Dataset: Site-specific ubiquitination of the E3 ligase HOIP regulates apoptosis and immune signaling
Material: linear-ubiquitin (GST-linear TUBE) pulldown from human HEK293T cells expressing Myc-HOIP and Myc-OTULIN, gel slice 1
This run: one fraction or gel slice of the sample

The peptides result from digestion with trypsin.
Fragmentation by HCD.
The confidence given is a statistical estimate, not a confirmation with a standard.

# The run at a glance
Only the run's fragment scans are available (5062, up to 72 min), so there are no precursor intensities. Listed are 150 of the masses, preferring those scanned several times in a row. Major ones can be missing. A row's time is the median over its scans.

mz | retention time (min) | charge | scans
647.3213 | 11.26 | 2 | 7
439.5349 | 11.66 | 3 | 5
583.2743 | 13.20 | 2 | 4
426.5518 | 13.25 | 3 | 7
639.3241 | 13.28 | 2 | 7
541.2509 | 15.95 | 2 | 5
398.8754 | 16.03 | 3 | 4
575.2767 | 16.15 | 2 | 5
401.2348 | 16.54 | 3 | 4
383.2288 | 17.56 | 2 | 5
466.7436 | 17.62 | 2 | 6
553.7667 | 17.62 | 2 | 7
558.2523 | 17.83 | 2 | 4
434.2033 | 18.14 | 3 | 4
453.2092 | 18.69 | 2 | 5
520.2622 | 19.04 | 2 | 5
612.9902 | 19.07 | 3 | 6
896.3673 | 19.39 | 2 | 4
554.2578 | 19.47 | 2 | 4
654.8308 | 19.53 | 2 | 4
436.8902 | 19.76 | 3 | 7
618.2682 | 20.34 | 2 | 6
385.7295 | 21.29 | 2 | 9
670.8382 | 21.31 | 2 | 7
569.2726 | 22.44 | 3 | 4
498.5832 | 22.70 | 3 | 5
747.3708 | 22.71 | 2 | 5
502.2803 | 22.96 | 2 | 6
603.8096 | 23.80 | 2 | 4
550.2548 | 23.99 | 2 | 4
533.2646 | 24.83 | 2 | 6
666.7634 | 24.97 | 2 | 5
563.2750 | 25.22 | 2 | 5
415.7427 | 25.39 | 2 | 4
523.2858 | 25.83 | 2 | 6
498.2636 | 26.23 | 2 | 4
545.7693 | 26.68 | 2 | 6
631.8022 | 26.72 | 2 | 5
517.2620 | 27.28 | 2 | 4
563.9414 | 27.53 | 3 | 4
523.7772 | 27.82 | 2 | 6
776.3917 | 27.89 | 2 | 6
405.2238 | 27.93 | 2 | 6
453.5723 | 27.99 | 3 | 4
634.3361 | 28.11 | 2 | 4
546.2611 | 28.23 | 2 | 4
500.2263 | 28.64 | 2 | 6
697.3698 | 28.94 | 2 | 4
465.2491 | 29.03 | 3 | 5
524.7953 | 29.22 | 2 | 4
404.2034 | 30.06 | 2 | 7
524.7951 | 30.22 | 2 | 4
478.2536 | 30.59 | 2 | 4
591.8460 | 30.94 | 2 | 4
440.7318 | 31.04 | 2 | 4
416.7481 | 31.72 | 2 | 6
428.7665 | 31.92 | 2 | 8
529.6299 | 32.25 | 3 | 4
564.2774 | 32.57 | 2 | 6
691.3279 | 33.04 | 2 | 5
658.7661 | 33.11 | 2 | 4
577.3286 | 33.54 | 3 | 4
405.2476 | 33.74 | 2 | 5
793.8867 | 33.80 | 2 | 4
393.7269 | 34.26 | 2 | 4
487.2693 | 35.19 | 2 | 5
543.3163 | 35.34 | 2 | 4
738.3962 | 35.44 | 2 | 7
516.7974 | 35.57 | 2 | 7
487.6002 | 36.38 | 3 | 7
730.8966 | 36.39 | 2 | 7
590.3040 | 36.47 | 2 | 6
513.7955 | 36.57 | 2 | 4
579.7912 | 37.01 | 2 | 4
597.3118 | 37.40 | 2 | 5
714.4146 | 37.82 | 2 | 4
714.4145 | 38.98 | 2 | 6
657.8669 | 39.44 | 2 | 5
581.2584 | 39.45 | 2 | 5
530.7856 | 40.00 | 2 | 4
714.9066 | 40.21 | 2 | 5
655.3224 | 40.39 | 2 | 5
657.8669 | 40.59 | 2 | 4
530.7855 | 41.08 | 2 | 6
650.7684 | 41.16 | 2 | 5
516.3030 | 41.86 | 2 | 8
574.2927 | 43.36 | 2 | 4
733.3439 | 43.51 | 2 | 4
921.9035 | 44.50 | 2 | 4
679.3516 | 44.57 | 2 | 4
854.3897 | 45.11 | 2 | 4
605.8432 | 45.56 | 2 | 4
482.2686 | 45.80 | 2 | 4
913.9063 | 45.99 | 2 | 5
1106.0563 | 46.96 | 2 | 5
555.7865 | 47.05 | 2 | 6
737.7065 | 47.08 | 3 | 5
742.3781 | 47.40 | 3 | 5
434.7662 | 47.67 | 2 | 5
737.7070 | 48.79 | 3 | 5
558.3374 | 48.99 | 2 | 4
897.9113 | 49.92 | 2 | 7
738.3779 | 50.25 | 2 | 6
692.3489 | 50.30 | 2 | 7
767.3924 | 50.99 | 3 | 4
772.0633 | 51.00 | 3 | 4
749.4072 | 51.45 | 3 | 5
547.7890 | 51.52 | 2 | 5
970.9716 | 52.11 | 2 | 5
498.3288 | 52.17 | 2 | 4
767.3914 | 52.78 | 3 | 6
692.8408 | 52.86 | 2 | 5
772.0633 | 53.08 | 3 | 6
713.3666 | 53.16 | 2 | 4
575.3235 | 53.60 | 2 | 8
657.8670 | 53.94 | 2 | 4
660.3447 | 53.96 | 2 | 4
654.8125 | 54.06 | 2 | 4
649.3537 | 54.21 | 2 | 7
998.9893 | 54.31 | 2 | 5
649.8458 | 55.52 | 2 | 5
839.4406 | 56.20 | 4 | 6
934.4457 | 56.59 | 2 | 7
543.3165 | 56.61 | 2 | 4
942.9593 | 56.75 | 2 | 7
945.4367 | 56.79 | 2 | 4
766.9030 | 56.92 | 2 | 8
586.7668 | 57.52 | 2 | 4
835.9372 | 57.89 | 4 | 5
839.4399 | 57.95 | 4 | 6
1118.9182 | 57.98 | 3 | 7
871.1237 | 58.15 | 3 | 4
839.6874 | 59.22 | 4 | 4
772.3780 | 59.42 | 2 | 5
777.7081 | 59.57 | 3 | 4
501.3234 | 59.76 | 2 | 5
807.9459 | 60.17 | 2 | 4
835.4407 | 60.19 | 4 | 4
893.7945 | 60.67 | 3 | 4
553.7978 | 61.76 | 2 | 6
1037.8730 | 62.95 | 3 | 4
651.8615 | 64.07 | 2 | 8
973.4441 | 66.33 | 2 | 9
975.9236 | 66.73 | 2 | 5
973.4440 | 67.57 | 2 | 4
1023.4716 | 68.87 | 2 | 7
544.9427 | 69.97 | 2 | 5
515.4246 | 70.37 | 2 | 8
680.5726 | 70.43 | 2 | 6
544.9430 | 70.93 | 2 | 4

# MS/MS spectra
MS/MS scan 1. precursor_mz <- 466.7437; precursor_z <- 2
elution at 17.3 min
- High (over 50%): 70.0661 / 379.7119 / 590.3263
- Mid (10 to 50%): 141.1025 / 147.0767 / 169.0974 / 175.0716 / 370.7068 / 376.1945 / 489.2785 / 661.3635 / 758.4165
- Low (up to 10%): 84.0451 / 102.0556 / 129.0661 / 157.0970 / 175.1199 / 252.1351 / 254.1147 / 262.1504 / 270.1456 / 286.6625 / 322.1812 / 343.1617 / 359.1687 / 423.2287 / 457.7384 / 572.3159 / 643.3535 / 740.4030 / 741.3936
Potential peptides:
1. SSPATADKR | 0.99
Protein: Protein Shroom3 (SHROOM3, Q8TF72)
Marked peaks: 379.7119 y7 2+, 70.0661 imm P, 590.3263 y5, 661.3635 y6, 370.7068 y7-H2O 2+, 169.0974 int(PA), 758.4165 y7, 141.1025 int(PA-CO), 147.0767 a2, 175.0716 b2, 489.2785 y4, 270.1456 int(PAT), 643.3535 y6-H2O, 254.1147 b3-H2O, 457.7384 p-H2O 2+, 423.2287 y8 2+, 175.1199 y1, 252.1351 int(PAT-H2O), 740.4030 y7-H2O, 572.3159 y5-H2O, 741.3936 y7-NH3, 343.1617 b4, 322.1812 y6-H2O 2+, 286.6625 y5-H2O 2+

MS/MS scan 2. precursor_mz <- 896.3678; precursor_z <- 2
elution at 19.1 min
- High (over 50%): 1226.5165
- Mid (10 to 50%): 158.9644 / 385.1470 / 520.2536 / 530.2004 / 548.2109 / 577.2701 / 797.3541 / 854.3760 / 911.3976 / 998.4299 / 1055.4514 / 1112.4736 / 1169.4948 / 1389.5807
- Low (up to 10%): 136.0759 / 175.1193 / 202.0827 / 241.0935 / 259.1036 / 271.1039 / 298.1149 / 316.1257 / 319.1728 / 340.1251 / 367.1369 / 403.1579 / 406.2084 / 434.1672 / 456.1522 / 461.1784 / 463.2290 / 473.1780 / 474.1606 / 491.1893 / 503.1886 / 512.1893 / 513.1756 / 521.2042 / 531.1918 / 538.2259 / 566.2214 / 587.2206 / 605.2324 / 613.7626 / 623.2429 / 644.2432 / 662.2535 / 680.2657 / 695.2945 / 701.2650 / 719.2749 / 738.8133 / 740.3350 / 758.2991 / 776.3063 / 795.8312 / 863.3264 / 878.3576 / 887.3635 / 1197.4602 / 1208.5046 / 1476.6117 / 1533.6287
Potential peptides:
1. GGSGGSYGGGGSGGGYGGGSGSR | 0.99
Protein: Keratin, type I cytoskeletal 9 (KRT9, P35527) (or a close relative), a common contaminant
Marked peaks: 1226.5165 y16, 1169.4948 y15, 577.2701 y7, 911.3976 y11, 1389.5807 y17, 1112.4736 y14, 1055.4514 y13, 998.4299 y12, 385.1470 b6-H2O, 854.3760 y10, 548.2109 b7-H2O, 797.3541 y9, 520.2536 y6, 740.3350 y8, 887.3635 p-H2O 2+, 605.2324 b8-H2O, 319.1728 y3, 695.2945 y17 2+, 1476.6117 y18, 662.2535 b9-H2O, 463.2290 y5, 175.1193 y1, 406.2084 y4, 538.2259 a7, 1208.5046 y16-H2O, 298.1149 b5-H2O, 719.2749 b10-H2O, 316.1257 b5, 136.0759 imm Y, 613.7626 y16 2+, 566.2214 b7, 202.0827 b3, 403.1579 b6, 241.0935 b4-H2O, 863.3264 b12-H2O, 795.8312 y20 2+, 259.1036 b4, 1533.6287 y19, 623.2429 b8, 1197.4602 b16-H2O, 738.8133 y18 2+, 680.2657 b9

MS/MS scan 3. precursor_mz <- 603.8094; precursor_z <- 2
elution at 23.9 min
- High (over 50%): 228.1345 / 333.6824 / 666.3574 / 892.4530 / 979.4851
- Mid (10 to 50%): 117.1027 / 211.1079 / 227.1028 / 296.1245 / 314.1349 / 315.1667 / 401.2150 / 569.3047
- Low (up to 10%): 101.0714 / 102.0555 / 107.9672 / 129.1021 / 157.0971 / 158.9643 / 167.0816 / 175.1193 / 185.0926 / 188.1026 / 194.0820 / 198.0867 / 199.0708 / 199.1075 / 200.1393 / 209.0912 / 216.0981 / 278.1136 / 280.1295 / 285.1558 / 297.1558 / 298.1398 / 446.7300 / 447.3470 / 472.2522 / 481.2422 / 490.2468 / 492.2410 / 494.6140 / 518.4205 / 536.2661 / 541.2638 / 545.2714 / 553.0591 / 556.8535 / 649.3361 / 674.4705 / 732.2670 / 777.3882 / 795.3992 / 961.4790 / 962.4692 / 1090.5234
Potential peptides:
1. VQSPEPPAPER | 0.99
Protein: Protein scribble homolog (SCRIB, Q14160)
Marked peaks: 666.3574 y6, 979.4851 y9, 333.6824 y6 2+, 228.1345 b2, 892.4530 y8, 315.1667 b3, 211.1079 b2-NH3, 227.1028 int(PE), 569.3047 y5, 314.1349 int(SPE), 296.1245 int(SPE-H2O), 401.2150 y3, 446.7300 y8 2+, 216.0981 int(QS), 490.2468 y9 2+, 298.1398 b3-NH3, 795.3992 y7, 185.0926 int(SP), 175.1193 y1, 199.1075 int(PE-CO), 545.2714 y10-H2O 2+, 1090.5234 y10-NH3, 200.1393 a2, 285.1558 y5 2+, 649.3361 y6-NH3, 102.0555 imm E, 157.0971 int(SP-CO), 472.2522 y4, 481.2422 y9-H2O 2+, 961.4790 y9-H2O, 777.3882 y7-H2O, 297.1558 b3-H2O, 198.0867 int(QS-H2O), 167.0816 int(SP-H2O), 541.2638 b5, 101.0714 imm Q, 188.1026 int(QS-CO), 209.0912 int(PE-H2O)

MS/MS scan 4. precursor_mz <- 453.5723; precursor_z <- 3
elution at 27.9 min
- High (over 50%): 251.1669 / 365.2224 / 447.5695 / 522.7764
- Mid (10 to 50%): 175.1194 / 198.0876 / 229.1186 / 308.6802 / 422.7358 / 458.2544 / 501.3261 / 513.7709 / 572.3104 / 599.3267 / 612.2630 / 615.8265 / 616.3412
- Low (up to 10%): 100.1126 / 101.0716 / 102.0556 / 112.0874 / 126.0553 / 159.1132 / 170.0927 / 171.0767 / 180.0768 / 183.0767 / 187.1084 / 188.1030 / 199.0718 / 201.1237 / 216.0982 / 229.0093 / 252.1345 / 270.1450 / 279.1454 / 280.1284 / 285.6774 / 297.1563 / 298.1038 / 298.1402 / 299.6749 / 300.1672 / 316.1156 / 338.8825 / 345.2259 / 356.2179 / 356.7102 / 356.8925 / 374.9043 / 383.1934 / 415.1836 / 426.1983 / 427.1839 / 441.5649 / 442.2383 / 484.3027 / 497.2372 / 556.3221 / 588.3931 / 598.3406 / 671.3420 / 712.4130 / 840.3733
Potential peptides:
1. QSVEADIN[+0.9840]GLRR | 0.99
Protein: Keratin, type I cytoskeletal 10 (KRT10, P13645) (or a close relative), a common contaminant
Marked peaks: 365.2224 y6 2+, 251.1669 y4 2+, 447.5695 p-H2O 3+, 522.7764 y9 2+, 308.6802 y5 2+, 458.2544 y8 2+, 513.7709 y9-H2O 2+, 612.2630 b6-H2O, 572.3104 y10 2+, 422.7358 y7 2+, 175.1194 y1, 198.0876 b2-H2O, 599.3267 y5-NH3, 615.8265 y11 2+, 501.3261 y4, 229.1186 int(VE), 101.0716 a1, 102.0556 imm E, 201.1237 int(VE-CO), 159.1132 int(SV-CO), 840.3733 b8-H2O, 426.1983 b4-H2O, 297.1563 b3-H2O, 188.1030 a2, 300.1672 y5-NH3 2+, 216.0982 b2, 316.1156 int(EAD), 199.0718 b2-NH3, 497.2372 b5-H2O, 298.1402 b3-NH3, 187.1084 int(SV), 112.0874 imm R-NH3, 427.1839 b4-NH3, 415.1836 int(VEAD), 356.7102 y6-NH3 2+, 298.1038 int(EAD-H2O), 484.3027 y4-NH3, 442.2383 int(N[+0.9840]GLR), 712.4130 y6-NH3

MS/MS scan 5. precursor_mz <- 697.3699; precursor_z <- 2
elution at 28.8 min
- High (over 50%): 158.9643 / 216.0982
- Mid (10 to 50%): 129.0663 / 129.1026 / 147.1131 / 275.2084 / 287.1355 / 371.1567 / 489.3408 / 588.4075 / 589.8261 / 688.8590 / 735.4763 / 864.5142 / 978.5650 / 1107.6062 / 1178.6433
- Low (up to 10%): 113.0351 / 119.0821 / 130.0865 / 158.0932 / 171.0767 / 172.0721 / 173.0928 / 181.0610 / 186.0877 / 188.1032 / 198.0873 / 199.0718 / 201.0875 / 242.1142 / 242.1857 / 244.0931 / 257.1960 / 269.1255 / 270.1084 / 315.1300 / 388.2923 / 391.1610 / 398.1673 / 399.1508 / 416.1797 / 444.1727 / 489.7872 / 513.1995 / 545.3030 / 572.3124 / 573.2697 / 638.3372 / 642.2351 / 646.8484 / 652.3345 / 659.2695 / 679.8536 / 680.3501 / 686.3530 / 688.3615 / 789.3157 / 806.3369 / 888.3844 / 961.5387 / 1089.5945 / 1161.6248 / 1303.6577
Potential peptides:
1. TNAENEFVTIKK | 0.99
Protein: Keratin, type II cytoskeletal 1 (KRT1, P04264) (or a close relative), a common contaminant
Marked peaks: 216.0982 b2, 1178.6433 y10, 978.5650 y8, 129.1026 y1-H2O, 287.1355 b3, 489.3408 y4, 275.2084 y2, 1107.6062 y9, 735.4763 y6, 147.1131 y1, 589.8261 y10 2+, 688.8590 p-NH3 2+, 864.5142 y7, 588.4075 y5, 199.0718 b2-NH3, 188.1032 a2, 130.0865 y1-NH3, 646.8484 y11 2+, 388.2923 y3, 201.0875 int(AE), 244.0931 int(EN), 416.1797 b4, 399.1508 b4-NH3, 688.3615 p-H2O 2+, 1089.5945 y9-H2O, 257.1960 y2-H2O, 391.1610 int(NEF), 186.0877 int(NA), 270.1084 b3-NH3, 315.1300 int(NAE), 198.0873 b2-H2O, 961.5387 y8-NH3, 242.1857 int(IK), 642.2351 b6-NH3, 659.2695 b6, 269.1255 b3-H2O, 489.7872 y8 2+, 638.3372 y11-NH3 2+, 1161.6248 y10-NH3, 173.0928 int(AE-CO), 806.3369 b7, 513.1995 b5-NH3, 545.3030 y9-H2O 2+, 444.1727 int(AENE), 158.0932 int(NA-CO), 398.1673 b4-H2O

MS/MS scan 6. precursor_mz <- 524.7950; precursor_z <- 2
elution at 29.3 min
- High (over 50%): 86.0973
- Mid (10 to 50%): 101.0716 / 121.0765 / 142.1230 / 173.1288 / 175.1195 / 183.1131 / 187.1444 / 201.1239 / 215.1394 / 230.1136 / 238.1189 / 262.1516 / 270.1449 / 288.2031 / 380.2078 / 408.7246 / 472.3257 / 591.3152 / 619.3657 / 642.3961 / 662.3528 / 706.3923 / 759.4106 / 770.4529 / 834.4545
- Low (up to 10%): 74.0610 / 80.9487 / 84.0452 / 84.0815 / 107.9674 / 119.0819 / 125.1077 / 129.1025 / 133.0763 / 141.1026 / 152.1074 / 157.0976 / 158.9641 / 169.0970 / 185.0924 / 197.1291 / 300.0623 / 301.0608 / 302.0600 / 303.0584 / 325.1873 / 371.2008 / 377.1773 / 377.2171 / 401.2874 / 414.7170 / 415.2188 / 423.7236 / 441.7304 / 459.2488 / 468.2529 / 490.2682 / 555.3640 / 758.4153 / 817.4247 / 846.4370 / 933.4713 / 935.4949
Potential peptides:
1. LTQSM[+15.9949]AIIR | 0.99
Protein: Glutathione S-transferase class-mu 26 kDa isozyme (P08515, Schistosoma japonicum)
Marked peaks: 86.0973 imm L/I, 706.3923 y6, 187.1444 a2, 834.4545 y7, 408.7246 y7-H2O 2+, 770.4529 y7-CH4SO, 101.0716 imm Q, 175.1195 y1, 642.3961 y6-CH4SO, 215.1394 b2, 288.2031 y2, 472.3257 y4, 230.1136 int(TQ), 619.3657 y5, 197.1291 b2-H2O, 401.2874 y3, 84.0452 imm Q-NH3, 459.2488 y8-H2O 2+, 935.4949 y8, 555.3640 y5-CH4SO, 74.0610 imm T, 325.1873 b3-H2O, 817.4247 y7-NH3, 468.2529 y8 2+

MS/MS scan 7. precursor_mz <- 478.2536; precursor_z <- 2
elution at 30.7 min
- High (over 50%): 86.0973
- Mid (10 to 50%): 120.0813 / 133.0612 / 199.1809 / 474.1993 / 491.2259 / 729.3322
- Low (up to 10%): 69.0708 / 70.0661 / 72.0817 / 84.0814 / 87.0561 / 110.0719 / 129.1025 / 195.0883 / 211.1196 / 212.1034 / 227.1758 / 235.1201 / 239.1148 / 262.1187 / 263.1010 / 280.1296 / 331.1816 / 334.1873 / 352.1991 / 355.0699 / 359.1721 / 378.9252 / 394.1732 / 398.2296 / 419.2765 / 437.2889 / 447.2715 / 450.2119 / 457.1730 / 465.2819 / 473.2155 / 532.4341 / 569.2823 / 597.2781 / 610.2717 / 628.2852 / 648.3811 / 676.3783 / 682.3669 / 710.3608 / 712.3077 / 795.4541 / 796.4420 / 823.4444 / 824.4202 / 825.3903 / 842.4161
Potential peptides:
1. IITHPNFN | 0.99
Protein: Trypsin (P00761, Sus scrofa), a common contaminant
Marked peaks: 86.0973 imm L/I, 199.1809 a2, 133.0612 y1, 491.2259 y4, 474.1993 y4-NH3, 120.0813 imm F, 729.3322 y6, 212.1034 int(PN), 87.0561 imm N, 110.0719 imm H, 227.1758 b2, 359.1721 int(PNF), 239.1148 int(TH), 842.4161 y7, 712.3077 y6-NH3, 465.2819 b4, 676.3783 b6, 280.1296 y2, 825.3903 y7-NH3, 352.1991 int(ITH), 795.4541 a7, 70.0661 imm P, 437.2889 a4, 450.2119 int(THPN), 823.4444 b7, 263.1010 y2-NH3, 447.2715 b4-H2O, 211.1196 int(TH-CO), 235.1201 int(HP), 334.1873 int(ITH-H2O), 262.1187 y2-H2O, 628.2852 y5, 648.3811 a6, 394.1732 y3, 473.2155 y4-H2O

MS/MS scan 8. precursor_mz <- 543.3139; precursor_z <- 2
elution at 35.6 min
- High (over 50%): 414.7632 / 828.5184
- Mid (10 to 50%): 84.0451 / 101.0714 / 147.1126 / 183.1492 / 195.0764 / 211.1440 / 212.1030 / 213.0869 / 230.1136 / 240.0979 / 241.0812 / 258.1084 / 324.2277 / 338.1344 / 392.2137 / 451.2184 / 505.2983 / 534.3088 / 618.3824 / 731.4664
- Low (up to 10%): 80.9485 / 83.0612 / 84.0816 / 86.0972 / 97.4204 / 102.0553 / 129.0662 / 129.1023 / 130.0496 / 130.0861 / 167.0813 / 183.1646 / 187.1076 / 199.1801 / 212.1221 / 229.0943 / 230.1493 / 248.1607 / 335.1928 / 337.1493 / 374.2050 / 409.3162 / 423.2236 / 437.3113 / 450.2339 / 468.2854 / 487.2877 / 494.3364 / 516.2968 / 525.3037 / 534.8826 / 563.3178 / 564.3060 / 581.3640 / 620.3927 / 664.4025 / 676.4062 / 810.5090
Potential peptides:
1. QEPLLIGSTK | 0.99
Protein: Fatty acid synthase (FASN, P49327)
Marked peaks: 828.5184 y8, 414.7632 y8 2+, 534.3088 p-H2O 2+, 392.2137 y4, 618.3824 y6, 230.1136 a2, 240.0979 b2-H2O, 505.2983 y5, 258.1084 b2, 183.1492 int(PL-CO), 338.1344 b3-NH3, 241.0812 b2-NH3, 731.4664 y7, 211.1440 int(PL), 324.2277 int(PLL), 451.2184 b4-NH3, 84.0451 imm E-H2O, 101.0714 a1, 147.1126 y1, 129.1023 y1-H2O, 248.1607 y2, 86.0972 imm L/I, 810.5090 y8-H2O, 335.1928 y3, 563.3178 b5-H2O, 374.2050 y4-H2O, 564.3060 b5-NH3, 437.3113 int(PLLI), 84.0816 imm K-NH3, 130.0861 y1-NH3, 487.2877 y5-H2O, 102.0553 imm E, 450.2339 b4-H2O, 230.1493 y2-H2O, 676.4062 b6-H2O, 494.3364 int(PLLIG), 337.1493 b3-H2O, 581.3640 int(PLLIGS)

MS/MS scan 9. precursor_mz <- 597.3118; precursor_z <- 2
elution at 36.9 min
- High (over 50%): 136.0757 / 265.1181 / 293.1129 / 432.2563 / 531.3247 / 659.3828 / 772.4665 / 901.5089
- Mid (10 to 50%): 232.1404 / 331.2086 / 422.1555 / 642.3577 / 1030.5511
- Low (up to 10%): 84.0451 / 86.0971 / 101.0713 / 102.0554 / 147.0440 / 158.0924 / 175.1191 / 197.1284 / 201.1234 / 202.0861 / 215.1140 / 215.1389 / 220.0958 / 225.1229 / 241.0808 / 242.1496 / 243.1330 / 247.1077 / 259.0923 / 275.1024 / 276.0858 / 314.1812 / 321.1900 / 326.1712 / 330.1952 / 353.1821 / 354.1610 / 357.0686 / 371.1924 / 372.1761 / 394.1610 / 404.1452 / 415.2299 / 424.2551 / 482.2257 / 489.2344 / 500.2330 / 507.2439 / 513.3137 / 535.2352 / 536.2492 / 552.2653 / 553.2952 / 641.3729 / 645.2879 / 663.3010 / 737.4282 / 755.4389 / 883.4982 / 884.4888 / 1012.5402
Potential peptides:
1. YEELQVTVGR | 0.99
Protein: Keratin, type II cytoskeletal 2 epidermal (KRT2, P35908) (or a close relative), a common contaminant
Marked peaks: 136.0757 imm Y, 265.1181 a2, 901.5089 y8, 293.1129 b2, 659.3828 y6, 531.3247 y5, 432.2563 y4, 772.4665 y7, 422.1555 b3, 232.1404 y2, 1030.5511 y9, 642.3577 y6-NH3, 331.2086 y3, 259.0923 int(EE), 353.1821 int(ELQ-H2O), 175.1191 y1, 883.4982 y8-H2O, 86.0971 imm L/I, 535.2352 b4, 102.0554 imm E, 242.1496 int(LQ), 884.4888 y8-NH3, 215.1389 int(EL-CO), 101.0713 imm Q, 371.1924 int(ELQ), 641.3729 y6-H2O, 372.1761 int(EEL), 1012.5402 y9-H2O, 225.1229 int(EL-H2O), 507.2439 a4, 321.1900 y6-H2O 2+, 84.0451 imm E-H2O, 243.1330 int(EL), 215.1140 y2-NH3, 241.0808 int(EE-H2O), 663.3010 b5, 394.1610 a3, 404.1452 b3-H2O, 755.4389 y7-NH3, 415.2299 y4-NH3, 158.0924 y1-NH3, 201.1234 int(VT), 513.3137 y5-H2O, 275.1024 b2-H2O, 500.2330 int(EELQ), 330.1952 y6 2+, 645.2879 b5-H2O, 314.1812 y3-NH3

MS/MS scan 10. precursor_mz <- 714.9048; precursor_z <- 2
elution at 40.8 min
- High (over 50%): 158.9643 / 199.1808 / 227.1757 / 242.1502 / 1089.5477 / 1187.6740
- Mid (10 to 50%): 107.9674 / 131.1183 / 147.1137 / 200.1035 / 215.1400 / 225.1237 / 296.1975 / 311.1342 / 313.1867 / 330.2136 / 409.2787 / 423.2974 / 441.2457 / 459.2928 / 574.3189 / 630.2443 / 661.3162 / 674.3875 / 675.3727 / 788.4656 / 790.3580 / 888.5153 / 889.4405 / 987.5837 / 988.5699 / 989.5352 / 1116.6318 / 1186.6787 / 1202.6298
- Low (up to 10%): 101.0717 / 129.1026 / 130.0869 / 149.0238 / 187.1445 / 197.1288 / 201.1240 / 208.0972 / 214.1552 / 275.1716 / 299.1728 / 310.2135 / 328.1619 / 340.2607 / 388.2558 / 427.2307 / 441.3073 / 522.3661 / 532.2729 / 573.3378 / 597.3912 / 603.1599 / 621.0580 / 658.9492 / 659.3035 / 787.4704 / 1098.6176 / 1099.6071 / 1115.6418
Potential peptides:
1. IIITVVEEQEQK | 0.90
Protein: Plectin (PLEC, Q15149)
Marked peaks: 227.1757 b2, 199.1808 a2, 1089.5477 y9, 1202.6298 y10, 790.3580 y6, 661.3162 y5, 423.2974 b4-H2O, 147.1137 y1, 532.2729 y4, 340.2607 b3, 130.0869 y1-NH3, 522.3661 b5-H2O, 129.1026 y1-H2O, 101.0717 imm Q, 275.1716 y2, 441.3073 b4

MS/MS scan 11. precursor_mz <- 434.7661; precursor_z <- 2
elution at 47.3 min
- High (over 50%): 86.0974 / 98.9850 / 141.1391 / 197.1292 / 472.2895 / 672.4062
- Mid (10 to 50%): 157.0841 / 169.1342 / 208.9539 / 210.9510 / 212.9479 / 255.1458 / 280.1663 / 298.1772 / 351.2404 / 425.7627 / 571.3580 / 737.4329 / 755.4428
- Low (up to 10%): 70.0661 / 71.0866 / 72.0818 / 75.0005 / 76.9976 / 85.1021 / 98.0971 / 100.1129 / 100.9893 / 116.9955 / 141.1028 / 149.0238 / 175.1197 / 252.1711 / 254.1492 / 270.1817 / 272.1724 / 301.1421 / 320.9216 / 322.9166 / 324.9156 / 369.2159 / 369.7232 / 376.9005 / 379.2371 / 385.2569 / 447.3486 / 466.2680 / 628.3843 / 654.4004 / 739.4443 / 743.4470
Potential peptides:
1. LSPVISPR | 0.85
2. LSPVSIPR | 0.10
The peaks leave doubt about the order of one residue pair.
Protein: Isoform 5 of 3',5'-cyclic-AMP phosphodiesterase 4D (PDE4D, Q08499-6) (or a close relative)
Marked peaks (top candidate): 86.0974 imm L/I, 472.2895 y4, 571.3580 y5, 298.1772 b3, 755.4428 y7, 280.1663 b3-H2O, 255.1458 y2-NH3, 425.7627 p-H2O 2+, 737.4329 y7-H2O, 272.1724 y2, 72.0818 imm V, 175.1197 y1, 369.2159 y7-H2O 2+, 379.2371 b4-H2O, 270.1817 a3, 70.0661 imm P

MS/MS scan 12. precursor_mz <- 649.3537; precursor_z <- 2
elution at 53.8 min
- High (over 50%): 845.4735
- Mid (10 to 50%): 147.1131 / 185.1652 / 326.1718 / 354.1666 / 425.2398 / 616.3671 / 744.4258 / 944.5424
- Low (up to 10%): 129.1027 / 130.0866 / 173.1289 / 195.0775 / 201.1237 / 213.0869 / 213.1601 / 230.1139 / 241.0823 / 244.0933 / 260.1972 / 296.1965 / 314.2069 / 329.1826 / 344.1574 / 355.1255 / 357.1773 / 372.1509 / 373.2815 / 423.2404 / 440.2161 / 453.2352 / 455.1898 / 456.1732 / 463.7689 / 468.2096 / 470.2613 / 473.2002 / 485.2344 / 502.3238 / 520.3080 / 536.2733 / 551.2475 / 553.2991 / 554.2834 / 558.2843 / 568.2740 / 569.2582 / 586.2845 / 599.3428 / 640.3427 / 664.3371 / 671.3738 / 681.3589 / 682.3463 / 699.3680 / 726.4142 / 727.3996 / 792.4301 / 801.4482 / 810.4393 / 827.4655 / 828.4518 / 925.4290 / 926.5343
Potential peptides:
1. [-17.0265]-QELVTQNELLK | 0.99
Protein: TNFAIP3-interacting protein 1 (TNIP1, Q15025)
Marked peaks: 845.4735 y7, 354.1666 b3, 744.4258 y6, 147.1131 y1, 616.3671 y5, 425.2398 a4, 326.1718 a3, 185.1652 int(LV-CO), 944.5424 y8, 260.1972 y2, 453.2352 b4, 554.2834 b5, 727.3996 y6-NH3, 201.1237 int(VT), 473.2002 int(TQNE), 130.0866 y1-NH3, 373.2815 y3, 357.1773 int(NEL), 241.0823 b2, 502.3238 y4, 536.2733 b5-H2O, 230.1139 int(TQ), 423.2404 y7 2+, 925.4290 b8, 828.4518 y7-NH3, 129.1027 y1-H2O, 213.1601 int(LV), 726.4142 y6-H2O, 244.0933 int(NE), 682.3463 b6, 463.7689 y8-H2O 2+, 827.4655 y7-H2O, 173.1289 int(VT-CO), 372.1509 int(QNE), 314.2069 int(LVT), 344.1574 int(TQN), 520.3080 y9-H2O 2+, 296.1965 int(LVT-H2O), 640.3427 p-H2O 2+, 664.3371 b6-H2O, 599.3428 y5-NH3, 485.2344 int(QNEL), 213.0869 a2, 470.2613 int(NELL), 329.1826 int(VTQ), 926.5343 y8-H2O

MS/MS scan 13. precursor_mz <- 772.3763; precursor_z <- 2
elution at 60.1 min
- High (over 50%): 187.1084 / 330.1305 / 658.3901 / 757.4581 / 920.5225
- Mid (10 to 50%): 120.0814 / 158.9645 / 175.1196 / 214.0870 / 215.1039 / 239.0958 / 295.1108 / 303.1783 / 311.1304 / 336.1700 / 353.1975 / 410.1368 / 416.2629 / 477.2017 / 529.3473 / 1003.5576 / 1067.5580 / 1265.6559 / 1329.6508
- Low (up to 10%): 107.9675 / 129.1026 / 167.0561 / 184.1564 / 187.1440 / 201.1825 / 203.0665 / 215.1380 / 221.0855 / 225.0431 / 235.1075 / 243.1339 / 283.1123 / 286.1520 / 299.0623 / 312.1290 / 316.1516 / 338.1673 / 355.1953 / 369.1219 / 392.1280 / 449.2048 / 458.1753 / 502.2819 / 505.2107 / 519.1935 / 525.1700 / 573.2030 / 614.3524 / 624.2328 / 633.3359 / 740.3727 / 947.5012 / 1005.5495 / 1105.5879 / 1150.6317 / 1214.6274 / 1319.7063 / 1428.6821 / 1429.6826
Potential peptides:
1. DVDFM[+15.9949]YVELIQR | 0.99
Protein: DNA-dependent protein kinase catalytic subunit (PRKDC, P78527)
Marked peaks: 920.5225 y7, 658.3901 y5, 187.1084 a2, 757.4581 y6, 330.1305 b3, 215.1039 b2, 1003.5576 y8-CH4SO, 303.1783 y2, 1067.5580 y8, 529.3473 y4, 416.2629 y3, 175.1196 y1, 410.1368 int(DFM[+15.9949]), 1265.6559 y10-CH4SO, 120.0814 imm F, 295.1108 int(FM[+15.9949]), 1329.6508 y10, 477.2017 b4, 1150.6317 y9-CH4SO, 624.2328 b5, 573.2030 int(DFM[+15.9949]Y), 449.2048 a4, 1214.6274 y9, 286.1520 y2-NH3, 243.1339 int(EL), 215.1380 int(EL-CO), 458.1753 int(FM[+15.9949]Y)

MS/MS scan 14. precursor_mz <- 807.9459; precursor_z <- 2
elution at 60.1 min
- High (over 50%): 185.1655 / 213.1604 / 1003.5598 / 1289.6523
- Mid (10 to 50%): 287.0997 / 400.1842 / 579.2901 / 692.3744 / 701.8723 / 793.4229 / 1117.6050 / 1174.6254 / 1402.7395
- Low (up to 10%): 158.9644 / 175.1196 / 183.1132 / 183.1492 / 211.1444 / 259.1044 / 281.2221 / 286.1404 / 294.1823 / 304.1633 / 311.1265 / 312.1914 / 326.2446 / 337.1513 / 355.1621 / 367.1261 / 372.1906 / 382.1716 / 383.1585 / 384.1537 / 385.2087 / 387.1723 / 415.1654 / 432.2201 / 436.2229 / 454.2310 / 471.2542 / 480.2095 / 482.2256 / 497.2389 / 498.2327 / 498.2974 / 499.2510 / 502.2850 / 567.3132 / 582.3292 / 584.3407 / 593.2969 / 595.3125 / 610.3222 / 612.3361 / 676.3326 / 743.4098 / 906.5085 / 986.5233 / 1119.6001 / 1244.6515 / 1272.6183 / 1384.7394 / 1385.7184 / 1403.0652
Potential peptides:
1. LVIN[+0.9840]GNPITIFQER | 0.99
Protein: Glyceraldehyde-3-phosphate dehydrogenase (GAPDH, P04406)
Marked peaks: 1003.5598 y8, 213.1604 b2, 1289.6523 y11, 185.1655 a2, 793.4229 y6, 579.2901 y4, 1402.7395 y12, 701.8723 y12 2+, 287.0997 int(N[+0.9840]GN), 1174.6254 y10, 400.1842 int(IN[+0.9840]GN), 692.3744 y5, 1117.6050 y9, 502.2850 y8 2+, 906.5085 y7, 432.2201 y3, 175.1196 y1, 183.1492 int(PI-CO), 326.2446 b3, 304.1633 y2, 1272.6183 y11-NH3, 286.1404 int(IN[+0.9840]G), 385.2087 int(VIN[+0.9840]G), 612.3361 b6, 595.3125 b6-NH3, 1385.7184 y12-NH3, 211.1444 int(PI), 498.2974 b5, 584.3407 a6, 384.1537 int(N[+0.9840]GNP), 294.1823 int(PIT-H2O), 312.1914 int(PIT)

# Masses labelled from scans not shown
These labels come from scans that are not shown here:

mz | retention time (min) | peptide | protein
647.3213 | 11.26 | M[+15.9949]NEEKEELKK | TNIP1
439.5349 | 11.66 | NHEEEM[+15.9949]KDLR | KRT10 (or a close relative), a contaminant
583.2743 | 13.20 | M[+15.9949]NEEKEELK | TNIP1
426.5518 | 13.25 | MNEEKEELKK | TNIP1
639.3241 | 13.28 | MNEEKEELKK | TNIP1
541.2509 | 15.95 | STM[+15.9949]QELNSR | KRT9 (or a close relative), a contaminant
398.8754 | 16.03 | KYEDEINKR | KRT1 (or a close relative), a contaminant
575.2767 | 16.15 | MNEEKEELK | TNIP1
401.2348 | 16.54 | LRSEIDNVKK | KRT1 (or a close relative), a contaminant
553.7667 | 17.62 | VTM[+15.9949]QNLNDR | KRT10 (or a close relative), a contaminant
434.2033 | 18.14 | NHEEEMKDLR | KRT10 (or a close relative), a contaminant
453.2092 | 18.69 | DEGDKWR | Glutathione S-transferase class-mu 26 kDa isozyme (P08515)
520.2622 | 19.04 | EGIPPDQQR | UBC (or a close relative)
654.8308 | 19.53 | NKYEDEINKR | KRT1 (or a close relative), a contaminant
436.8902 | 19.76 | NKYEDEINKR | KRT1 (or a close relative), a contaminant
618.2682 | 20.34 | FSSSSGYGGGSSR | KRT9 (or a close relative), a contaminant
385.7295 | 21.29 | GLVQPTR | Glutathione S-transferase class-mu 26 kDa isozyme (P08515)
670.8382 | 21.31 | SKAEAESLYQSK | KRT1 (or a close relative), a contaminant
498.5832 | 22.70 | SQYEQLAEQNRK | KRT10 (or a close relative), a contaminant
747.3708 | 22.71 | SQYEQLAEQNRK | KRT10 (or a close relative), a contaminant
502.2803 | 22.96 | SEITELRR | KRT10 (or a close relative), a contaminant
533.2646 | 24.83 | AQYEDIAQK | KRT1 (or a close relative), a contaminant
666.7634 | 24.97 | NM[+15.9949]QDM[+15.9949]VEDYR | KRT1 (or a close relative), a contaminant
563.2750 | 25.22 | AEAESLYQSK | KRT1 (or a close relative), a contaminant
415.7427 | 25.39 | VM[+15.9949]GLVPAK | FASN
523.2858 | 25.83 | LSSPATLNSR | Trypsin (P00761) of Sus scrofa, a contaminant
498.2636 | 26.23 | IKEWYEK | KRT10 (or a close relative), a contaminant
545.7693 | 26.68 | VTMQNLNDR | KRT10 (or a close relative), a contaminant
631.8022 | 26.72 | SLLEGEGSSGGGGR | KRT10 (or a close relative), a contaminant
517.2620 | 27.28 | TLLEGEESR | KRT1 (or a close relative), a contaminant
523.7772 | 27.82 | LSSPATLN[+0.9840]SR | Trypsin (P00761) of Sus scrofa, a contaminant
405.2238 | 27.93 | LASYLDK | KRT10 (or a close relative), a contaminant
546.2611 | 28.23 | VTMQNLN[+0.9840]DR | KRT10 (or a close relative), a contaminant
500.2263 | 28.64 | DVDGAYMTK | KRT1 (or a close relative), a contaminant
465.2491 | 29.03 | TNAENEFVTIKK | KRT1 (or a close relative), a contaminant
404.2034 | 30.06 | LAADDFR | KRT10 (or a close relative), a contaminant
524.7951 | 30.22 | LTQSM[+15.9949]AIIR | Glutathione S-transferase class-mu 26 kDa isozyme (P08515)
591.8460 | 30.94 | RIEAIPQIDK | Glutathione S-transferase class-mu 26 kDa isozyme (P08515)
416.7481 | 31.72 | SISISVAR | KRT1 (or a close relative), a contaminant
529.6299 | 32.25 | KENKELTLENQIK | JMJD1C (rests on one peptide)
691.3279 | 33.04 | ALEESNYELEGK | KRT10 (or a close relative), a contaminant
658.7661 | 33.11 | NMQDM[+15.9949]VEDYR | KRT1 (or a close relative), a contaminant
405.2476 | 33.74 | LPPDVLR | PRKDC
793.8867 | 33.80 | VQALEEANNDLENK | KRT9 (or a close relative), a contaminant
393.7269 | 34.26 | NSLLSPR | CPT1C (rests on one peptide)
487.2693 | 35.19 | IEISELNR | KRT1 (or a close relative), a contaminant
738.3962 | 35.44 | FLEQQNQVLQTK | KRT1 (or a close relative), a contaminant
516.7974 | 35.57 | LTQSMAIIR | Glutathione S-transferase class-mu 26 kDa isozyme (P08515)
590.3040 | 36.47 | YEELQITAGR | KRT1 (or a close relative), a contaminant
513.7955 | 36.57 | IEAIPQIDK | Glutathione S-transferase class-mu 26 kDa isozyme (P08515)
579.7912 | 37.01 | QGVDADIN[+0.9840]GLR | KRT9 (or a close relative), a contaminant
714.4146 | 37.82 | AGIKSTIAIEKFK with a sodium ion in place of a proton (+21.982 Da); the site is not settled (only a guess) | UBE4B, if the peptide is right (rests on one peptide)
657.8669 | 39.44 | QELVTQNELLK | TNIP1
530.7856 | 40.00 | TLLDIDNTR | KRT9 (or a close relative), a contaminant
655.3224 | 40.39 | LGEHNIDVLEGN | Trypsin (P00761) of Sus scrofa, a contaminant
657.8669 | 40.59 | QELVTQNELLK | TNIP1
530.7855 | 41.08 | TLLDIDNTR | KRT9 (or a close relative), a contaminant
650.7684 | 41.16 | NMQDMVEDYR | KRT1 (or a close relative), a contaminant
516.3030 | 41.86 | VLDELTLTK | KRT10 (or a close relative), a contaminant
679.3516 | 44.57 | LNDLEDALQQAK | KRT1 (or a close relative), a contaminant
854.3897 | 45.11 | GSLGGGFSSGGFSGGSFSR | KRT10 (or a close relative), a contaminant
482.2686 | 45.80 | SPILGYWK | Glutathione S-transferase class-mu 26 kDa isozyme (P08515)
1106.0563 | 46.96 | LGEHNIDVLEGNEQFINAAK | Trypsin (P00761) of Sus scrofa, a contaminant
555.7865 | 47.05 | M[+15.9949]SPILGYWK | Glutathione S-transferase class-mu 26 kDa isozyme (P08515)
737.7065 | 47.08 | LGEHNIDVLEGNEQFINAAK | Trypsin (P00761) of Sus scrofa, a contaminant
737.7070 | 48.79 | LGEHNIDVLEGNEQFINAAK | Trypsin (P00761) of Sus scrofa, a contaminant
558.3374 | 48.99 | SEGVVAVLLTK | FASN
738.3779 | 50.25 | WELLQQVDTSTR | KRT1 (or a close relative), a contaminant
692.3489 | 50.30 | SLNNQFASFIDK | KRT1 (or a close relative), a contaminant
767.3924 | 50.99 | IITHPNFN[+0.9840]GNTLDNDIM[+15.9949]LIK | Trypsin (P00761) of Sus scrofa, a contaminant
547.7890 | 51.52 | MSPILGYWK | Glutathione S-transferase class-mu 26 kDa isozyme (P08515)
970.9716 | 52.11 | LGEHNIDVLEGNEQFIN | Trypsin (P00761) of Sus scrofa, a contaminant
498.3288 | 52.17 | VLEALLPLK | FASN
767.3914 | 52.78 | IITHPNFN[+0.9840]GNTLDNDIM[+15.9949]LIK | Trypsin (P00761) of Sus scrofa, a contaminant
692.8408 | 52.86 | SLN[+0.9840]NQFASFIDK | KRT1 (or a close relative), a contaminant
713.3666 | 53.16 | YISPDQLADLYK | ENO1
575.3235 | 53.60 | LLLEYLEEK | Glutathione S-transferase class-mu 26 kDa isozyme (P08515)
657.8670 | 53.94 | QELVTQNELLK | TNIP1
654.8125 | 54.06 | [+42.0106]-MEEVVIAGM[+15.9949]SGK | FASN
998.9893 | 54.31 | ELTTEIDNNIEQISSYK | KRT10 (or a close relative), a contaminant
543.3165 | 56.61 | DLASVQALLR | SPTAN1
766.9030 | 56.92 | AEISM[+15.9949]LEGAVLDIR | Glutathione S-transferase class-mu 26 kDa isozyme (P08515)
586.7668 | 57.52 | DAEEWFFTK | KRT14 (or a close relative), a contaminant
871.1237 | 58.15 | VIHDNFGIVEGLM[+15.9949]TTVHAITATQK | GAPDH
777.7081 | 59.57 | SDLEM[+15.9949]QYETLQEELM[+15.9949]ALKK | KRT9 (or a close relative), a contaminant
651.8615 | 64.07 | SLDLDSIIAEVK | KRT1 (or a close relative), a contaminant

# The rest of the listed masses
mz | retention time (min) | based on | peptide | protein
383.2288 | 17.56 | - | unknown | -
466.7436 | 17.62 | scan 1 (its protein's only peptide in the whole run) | SSPATADKR | SHROOM3 (rests on one peptide)
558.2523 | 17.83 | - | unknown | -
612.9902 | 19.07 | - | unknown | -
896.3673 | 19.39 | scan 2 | GGSGGSYGGGGSGGGYGGGSGSR | KRT9 (or a close relative), a contaminant
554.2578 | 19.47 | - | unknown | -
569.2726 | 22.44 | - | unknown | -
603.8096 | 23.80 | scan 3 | VQSPEPPAPER | SCRIB
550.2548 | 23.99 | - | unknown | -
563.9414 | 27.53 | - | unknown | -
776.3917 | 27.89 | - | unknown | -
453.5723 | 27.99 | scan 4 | QSVEADIN[+0.9840]GLRR | KRT10 (or a close relative), a contaminant
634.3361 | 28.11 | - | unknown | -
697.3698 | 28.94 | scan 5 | TNAENEFVTIKK | KRT1 (or a close relative), a contaminant
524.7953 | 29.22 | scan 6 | LTQSM[+15.9949]AIIR | Glutathione S-transferase class-mu 26 kDa isozyme (P08515)
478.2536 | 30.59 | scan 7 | IITHPNFN | Trypsin (P00761) of Sus scrofa, a contaminant
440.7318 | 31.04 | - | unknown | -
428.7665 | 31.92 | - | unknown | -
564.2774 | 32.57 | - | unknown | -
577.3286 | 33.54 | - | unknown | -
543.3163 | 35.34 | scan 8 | QEPLLIGSTK | FASN
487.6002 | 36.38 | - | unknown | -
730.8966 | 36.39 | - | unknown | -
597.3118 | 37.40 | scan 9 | YEELQVTVGR | KRT2 (or a close relative), a contaminant
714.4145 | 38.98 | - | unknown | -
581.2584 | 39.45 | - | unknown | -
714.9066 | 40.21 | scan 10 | IIITVVEEQEQK | PLEC
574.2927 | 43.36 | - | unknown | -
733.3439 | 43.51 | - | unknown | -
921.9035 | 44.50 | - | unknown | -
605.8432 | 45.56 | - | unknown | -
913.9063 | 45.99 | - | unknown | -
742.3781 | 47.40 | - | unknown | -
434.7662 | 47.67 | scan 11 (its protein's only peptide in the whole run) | LSPVISPR | PDE4D (or a close relative) (rests on one peptide)
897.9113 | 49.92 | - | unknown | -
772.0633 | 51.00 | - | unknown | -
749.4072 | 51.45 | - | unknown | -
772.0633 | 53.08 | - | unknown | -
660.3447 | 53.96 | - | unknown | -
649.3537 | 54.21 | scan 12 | [-17.0265]-QELVTQNELLK | TNIP1
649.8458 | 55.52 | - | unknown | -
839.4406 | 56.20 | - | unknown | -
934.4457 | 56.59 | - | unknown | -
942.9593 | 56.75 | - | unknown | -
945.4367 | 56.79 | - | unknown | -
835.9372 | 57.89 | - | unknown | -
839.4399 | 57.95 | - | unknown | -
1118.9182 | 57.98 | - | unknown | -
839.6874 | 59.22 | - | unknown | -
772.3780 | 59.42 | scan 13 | DVDFM[+15.9949]YVELIQR | PRKDC
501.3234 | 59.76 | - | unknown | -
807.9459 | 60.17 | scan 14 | LVIN[+0.9840]GNPITIFQER | GAPDH
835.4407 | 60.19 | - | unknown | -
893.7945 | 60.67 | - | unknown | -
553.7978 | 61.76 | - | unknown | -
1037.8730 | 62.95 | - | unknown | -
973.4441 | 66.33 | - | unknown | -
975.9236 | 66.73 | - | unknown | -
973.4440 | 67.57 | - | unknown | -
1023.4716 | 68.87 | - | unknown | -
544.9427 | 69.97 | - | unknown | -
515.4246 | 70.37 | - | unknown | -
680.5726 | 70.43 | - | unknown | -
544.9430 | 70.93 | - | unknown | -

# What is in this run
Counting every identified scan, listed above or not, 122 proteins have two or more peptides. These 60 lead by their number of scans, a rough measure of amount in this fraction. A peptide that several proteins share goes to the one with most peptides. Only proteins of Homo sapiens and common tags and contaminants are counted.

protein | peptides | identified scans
Keratin, type II cytoskeletal 1 (KRT1, P04264), a common contaminant | 52 | 262
Keratin, type I cytoskeletal 10 (KRT10, P13645), a common contaminant | 39 | 217
DNA-dependent protein kinase catalytic subunit (PRKDC, P78527) | 122 | 211
Fatty acid synthase (FASN, P49327) | 79 | 184
Keratin, type I cytoskeletal 9 (KRT9, P35527), a common contaminant | 34 | 152
Trypsin (P00761, Sus scrofa), a common contaminant | 22 | 150
Glutathione S-transferase class-mu 26 kDa isozyme (P08515, Schistosoma japonicum) | 24 | 146
Cytoplasmic dynein 1 heavy chain 1 (DYNC1H1, Q14204) | 103 | 133
Polyubiquitin-C (UBC, P0CG48) (or a close relative) | 10 | 126
TNFAIP3-interacting protein 1 (TNIP1, Q15025) | 7 | 114
Keratin, type II cytoskeletal 2 epidermal (KRT2, P35908), a common contaminant | 39 | 100
Myosin-9 (MYH9, P35579) | 66 | 91
Protein scribble homolog (SCRIB, Q14160) | 47 | 77
Multifunctional protein CAD (CAD, P27708) | 42 | 68
Myosin-10 (MYH10, P35580) | 49 | 61
Desmoplakin (DSP, P15924) | 53 | 56
Keratin, type II cytoskeletal 5 (KRT5, P13647), a common contaminant | 30 | 56
Spectrin alpha chain, non-erythrocytic 1 (SPTAN1, Q13813) | 47 | 53
E3 ubiquitin-protein ligase RNF31 (RNF31, Q96EP0) | 26 | 43
Spectrin beta chain, non-erythrocytic 1 (SPTBN1, Q01082) | 40 | 42
Pre-mRNA-processing-splicing factor 8 (PRPF8, Q6P2Q9) | 36 | 39
Stalled ribosome sensor GCN1 (GCN1, Q92616) | 33 | 36
U5 small nuclear ribonucleoprotein 200 kDa helicase (SNRNP200, O75643) | 30 | 36
Poly [ADP-ribose] polymerase 1 (PARP1, P09874) | 24 | 34
Keratin, type I cytoskeletal 14 (KRT14, P02533), a common contaminant | 10 | 24
Keratin, type I cytoskeletal 16 (KRT16, P08779), a common contaminant | 18 | 22
Phosphoglycerate kinase 1 (PGK1, P00558) | 8 | 21
Keratin, type II cytoskeletal 4 (KRT4, P19013), a common contaminant | 19 | 20
Keratin, type I cytoskeletal 13 (KRT13, P13646), a common contaminant | 12 | 20
Keratin, type II cytoskeletal 6B (KRT6B, P04259), a common contaminant | 13 | 19
Chromodomain-helicase-DNA-binding protein 4 (CHD4, Q14839) | 17 | 17
Eukaryotic translation initiation factor 4 gamma 1 (EIF4G1, Q04637) | 16 | 16
Acetyl-CoA carboxylase 1 (ACACA, Q13085) | 15 | 15
Filamin-A (FLNA, P21333) | 15 | 15
Glyceraldehyde-3-phosphate dehydrogenase (GAPDH, P04406) | 6 | 15
Ubiquitin carboxyl-terminal hydrolase 9X (USP9X, Q93008) | 13 | 13
Pyruvate kinase PKM (PKM, P14618) | 9 | 13
Actin, cytoplasmic 2 (ACTG1, P63261) (or a close relative) | 8 | 13
Annexin A2 (ANXA2, P07355) | 10 | 12
Albumin (ALB, P02769, Bos taurus), a common contaminant | 10 | 12
Tubulin alpha-1A chain (TUBA1A, Q71U36) (or a close relative) | 6 | 12
Alpha-enolase (ENO1, P06733) | 6 | 11
Hornerin (HRNR, Q86YZ3), a common contaminant | 5 | 11
Endoplasmic reticulum chaperone BiP (HSPA5, P11021) | 9 | 10
Cytochrome c (CYCS, P62894, Bos taurus), a common contaminant | 5 | 10
Cytoskeleton-associated protein 5 (CKAP5, Q14008) | 9 | 9
Junction plakoglobin (JUP, P14923) | 8 | 9
Keratin, type II cytoskeletal 1b (KRT77, Q7Z794), a common contaminant | 6 | 9
Heat shock protein HSP 90-beta (HSP90AB1, P08238) | 7 | 8
Keratin, type I cytoskeletal 17 (KRT17, Q04695), a common contaminant | 7 | 8
Filaggrin-2 (FLG2, Q5D862), a common contaminant | 6 | 8
General transcription factor 3C polypeptide 1 (GTF3C1, Q12789) | 7 | 7
E3 SUMO-protein ligase RanBP2 (RANBP2, P49792) | 7 | 7
Pericentriolar material 1 protein (PCM1, Q15154) | 7 | 7
Tubulin beta chain (TUBB, P07437) | 7 | 7
E3 ubiquitin-protein ligase HUWE1 (HUWE1, Q7Z6Z7) | 7 | 7
CCR4-NOT transcription complex subunit 1 (CNOT1, A5YKK6) | 6 | 7
Keratin, type II cytoskeletal 6A (KRT6A, P02538), a common contaminant | 4 | 7
Large ribosomal subunit protein eL6 (RPL6, Q02878) | 6 | 6
Elongation factor 1-alpha 1 (EEF1A1, P68104) (or a close relative) | 6 | 6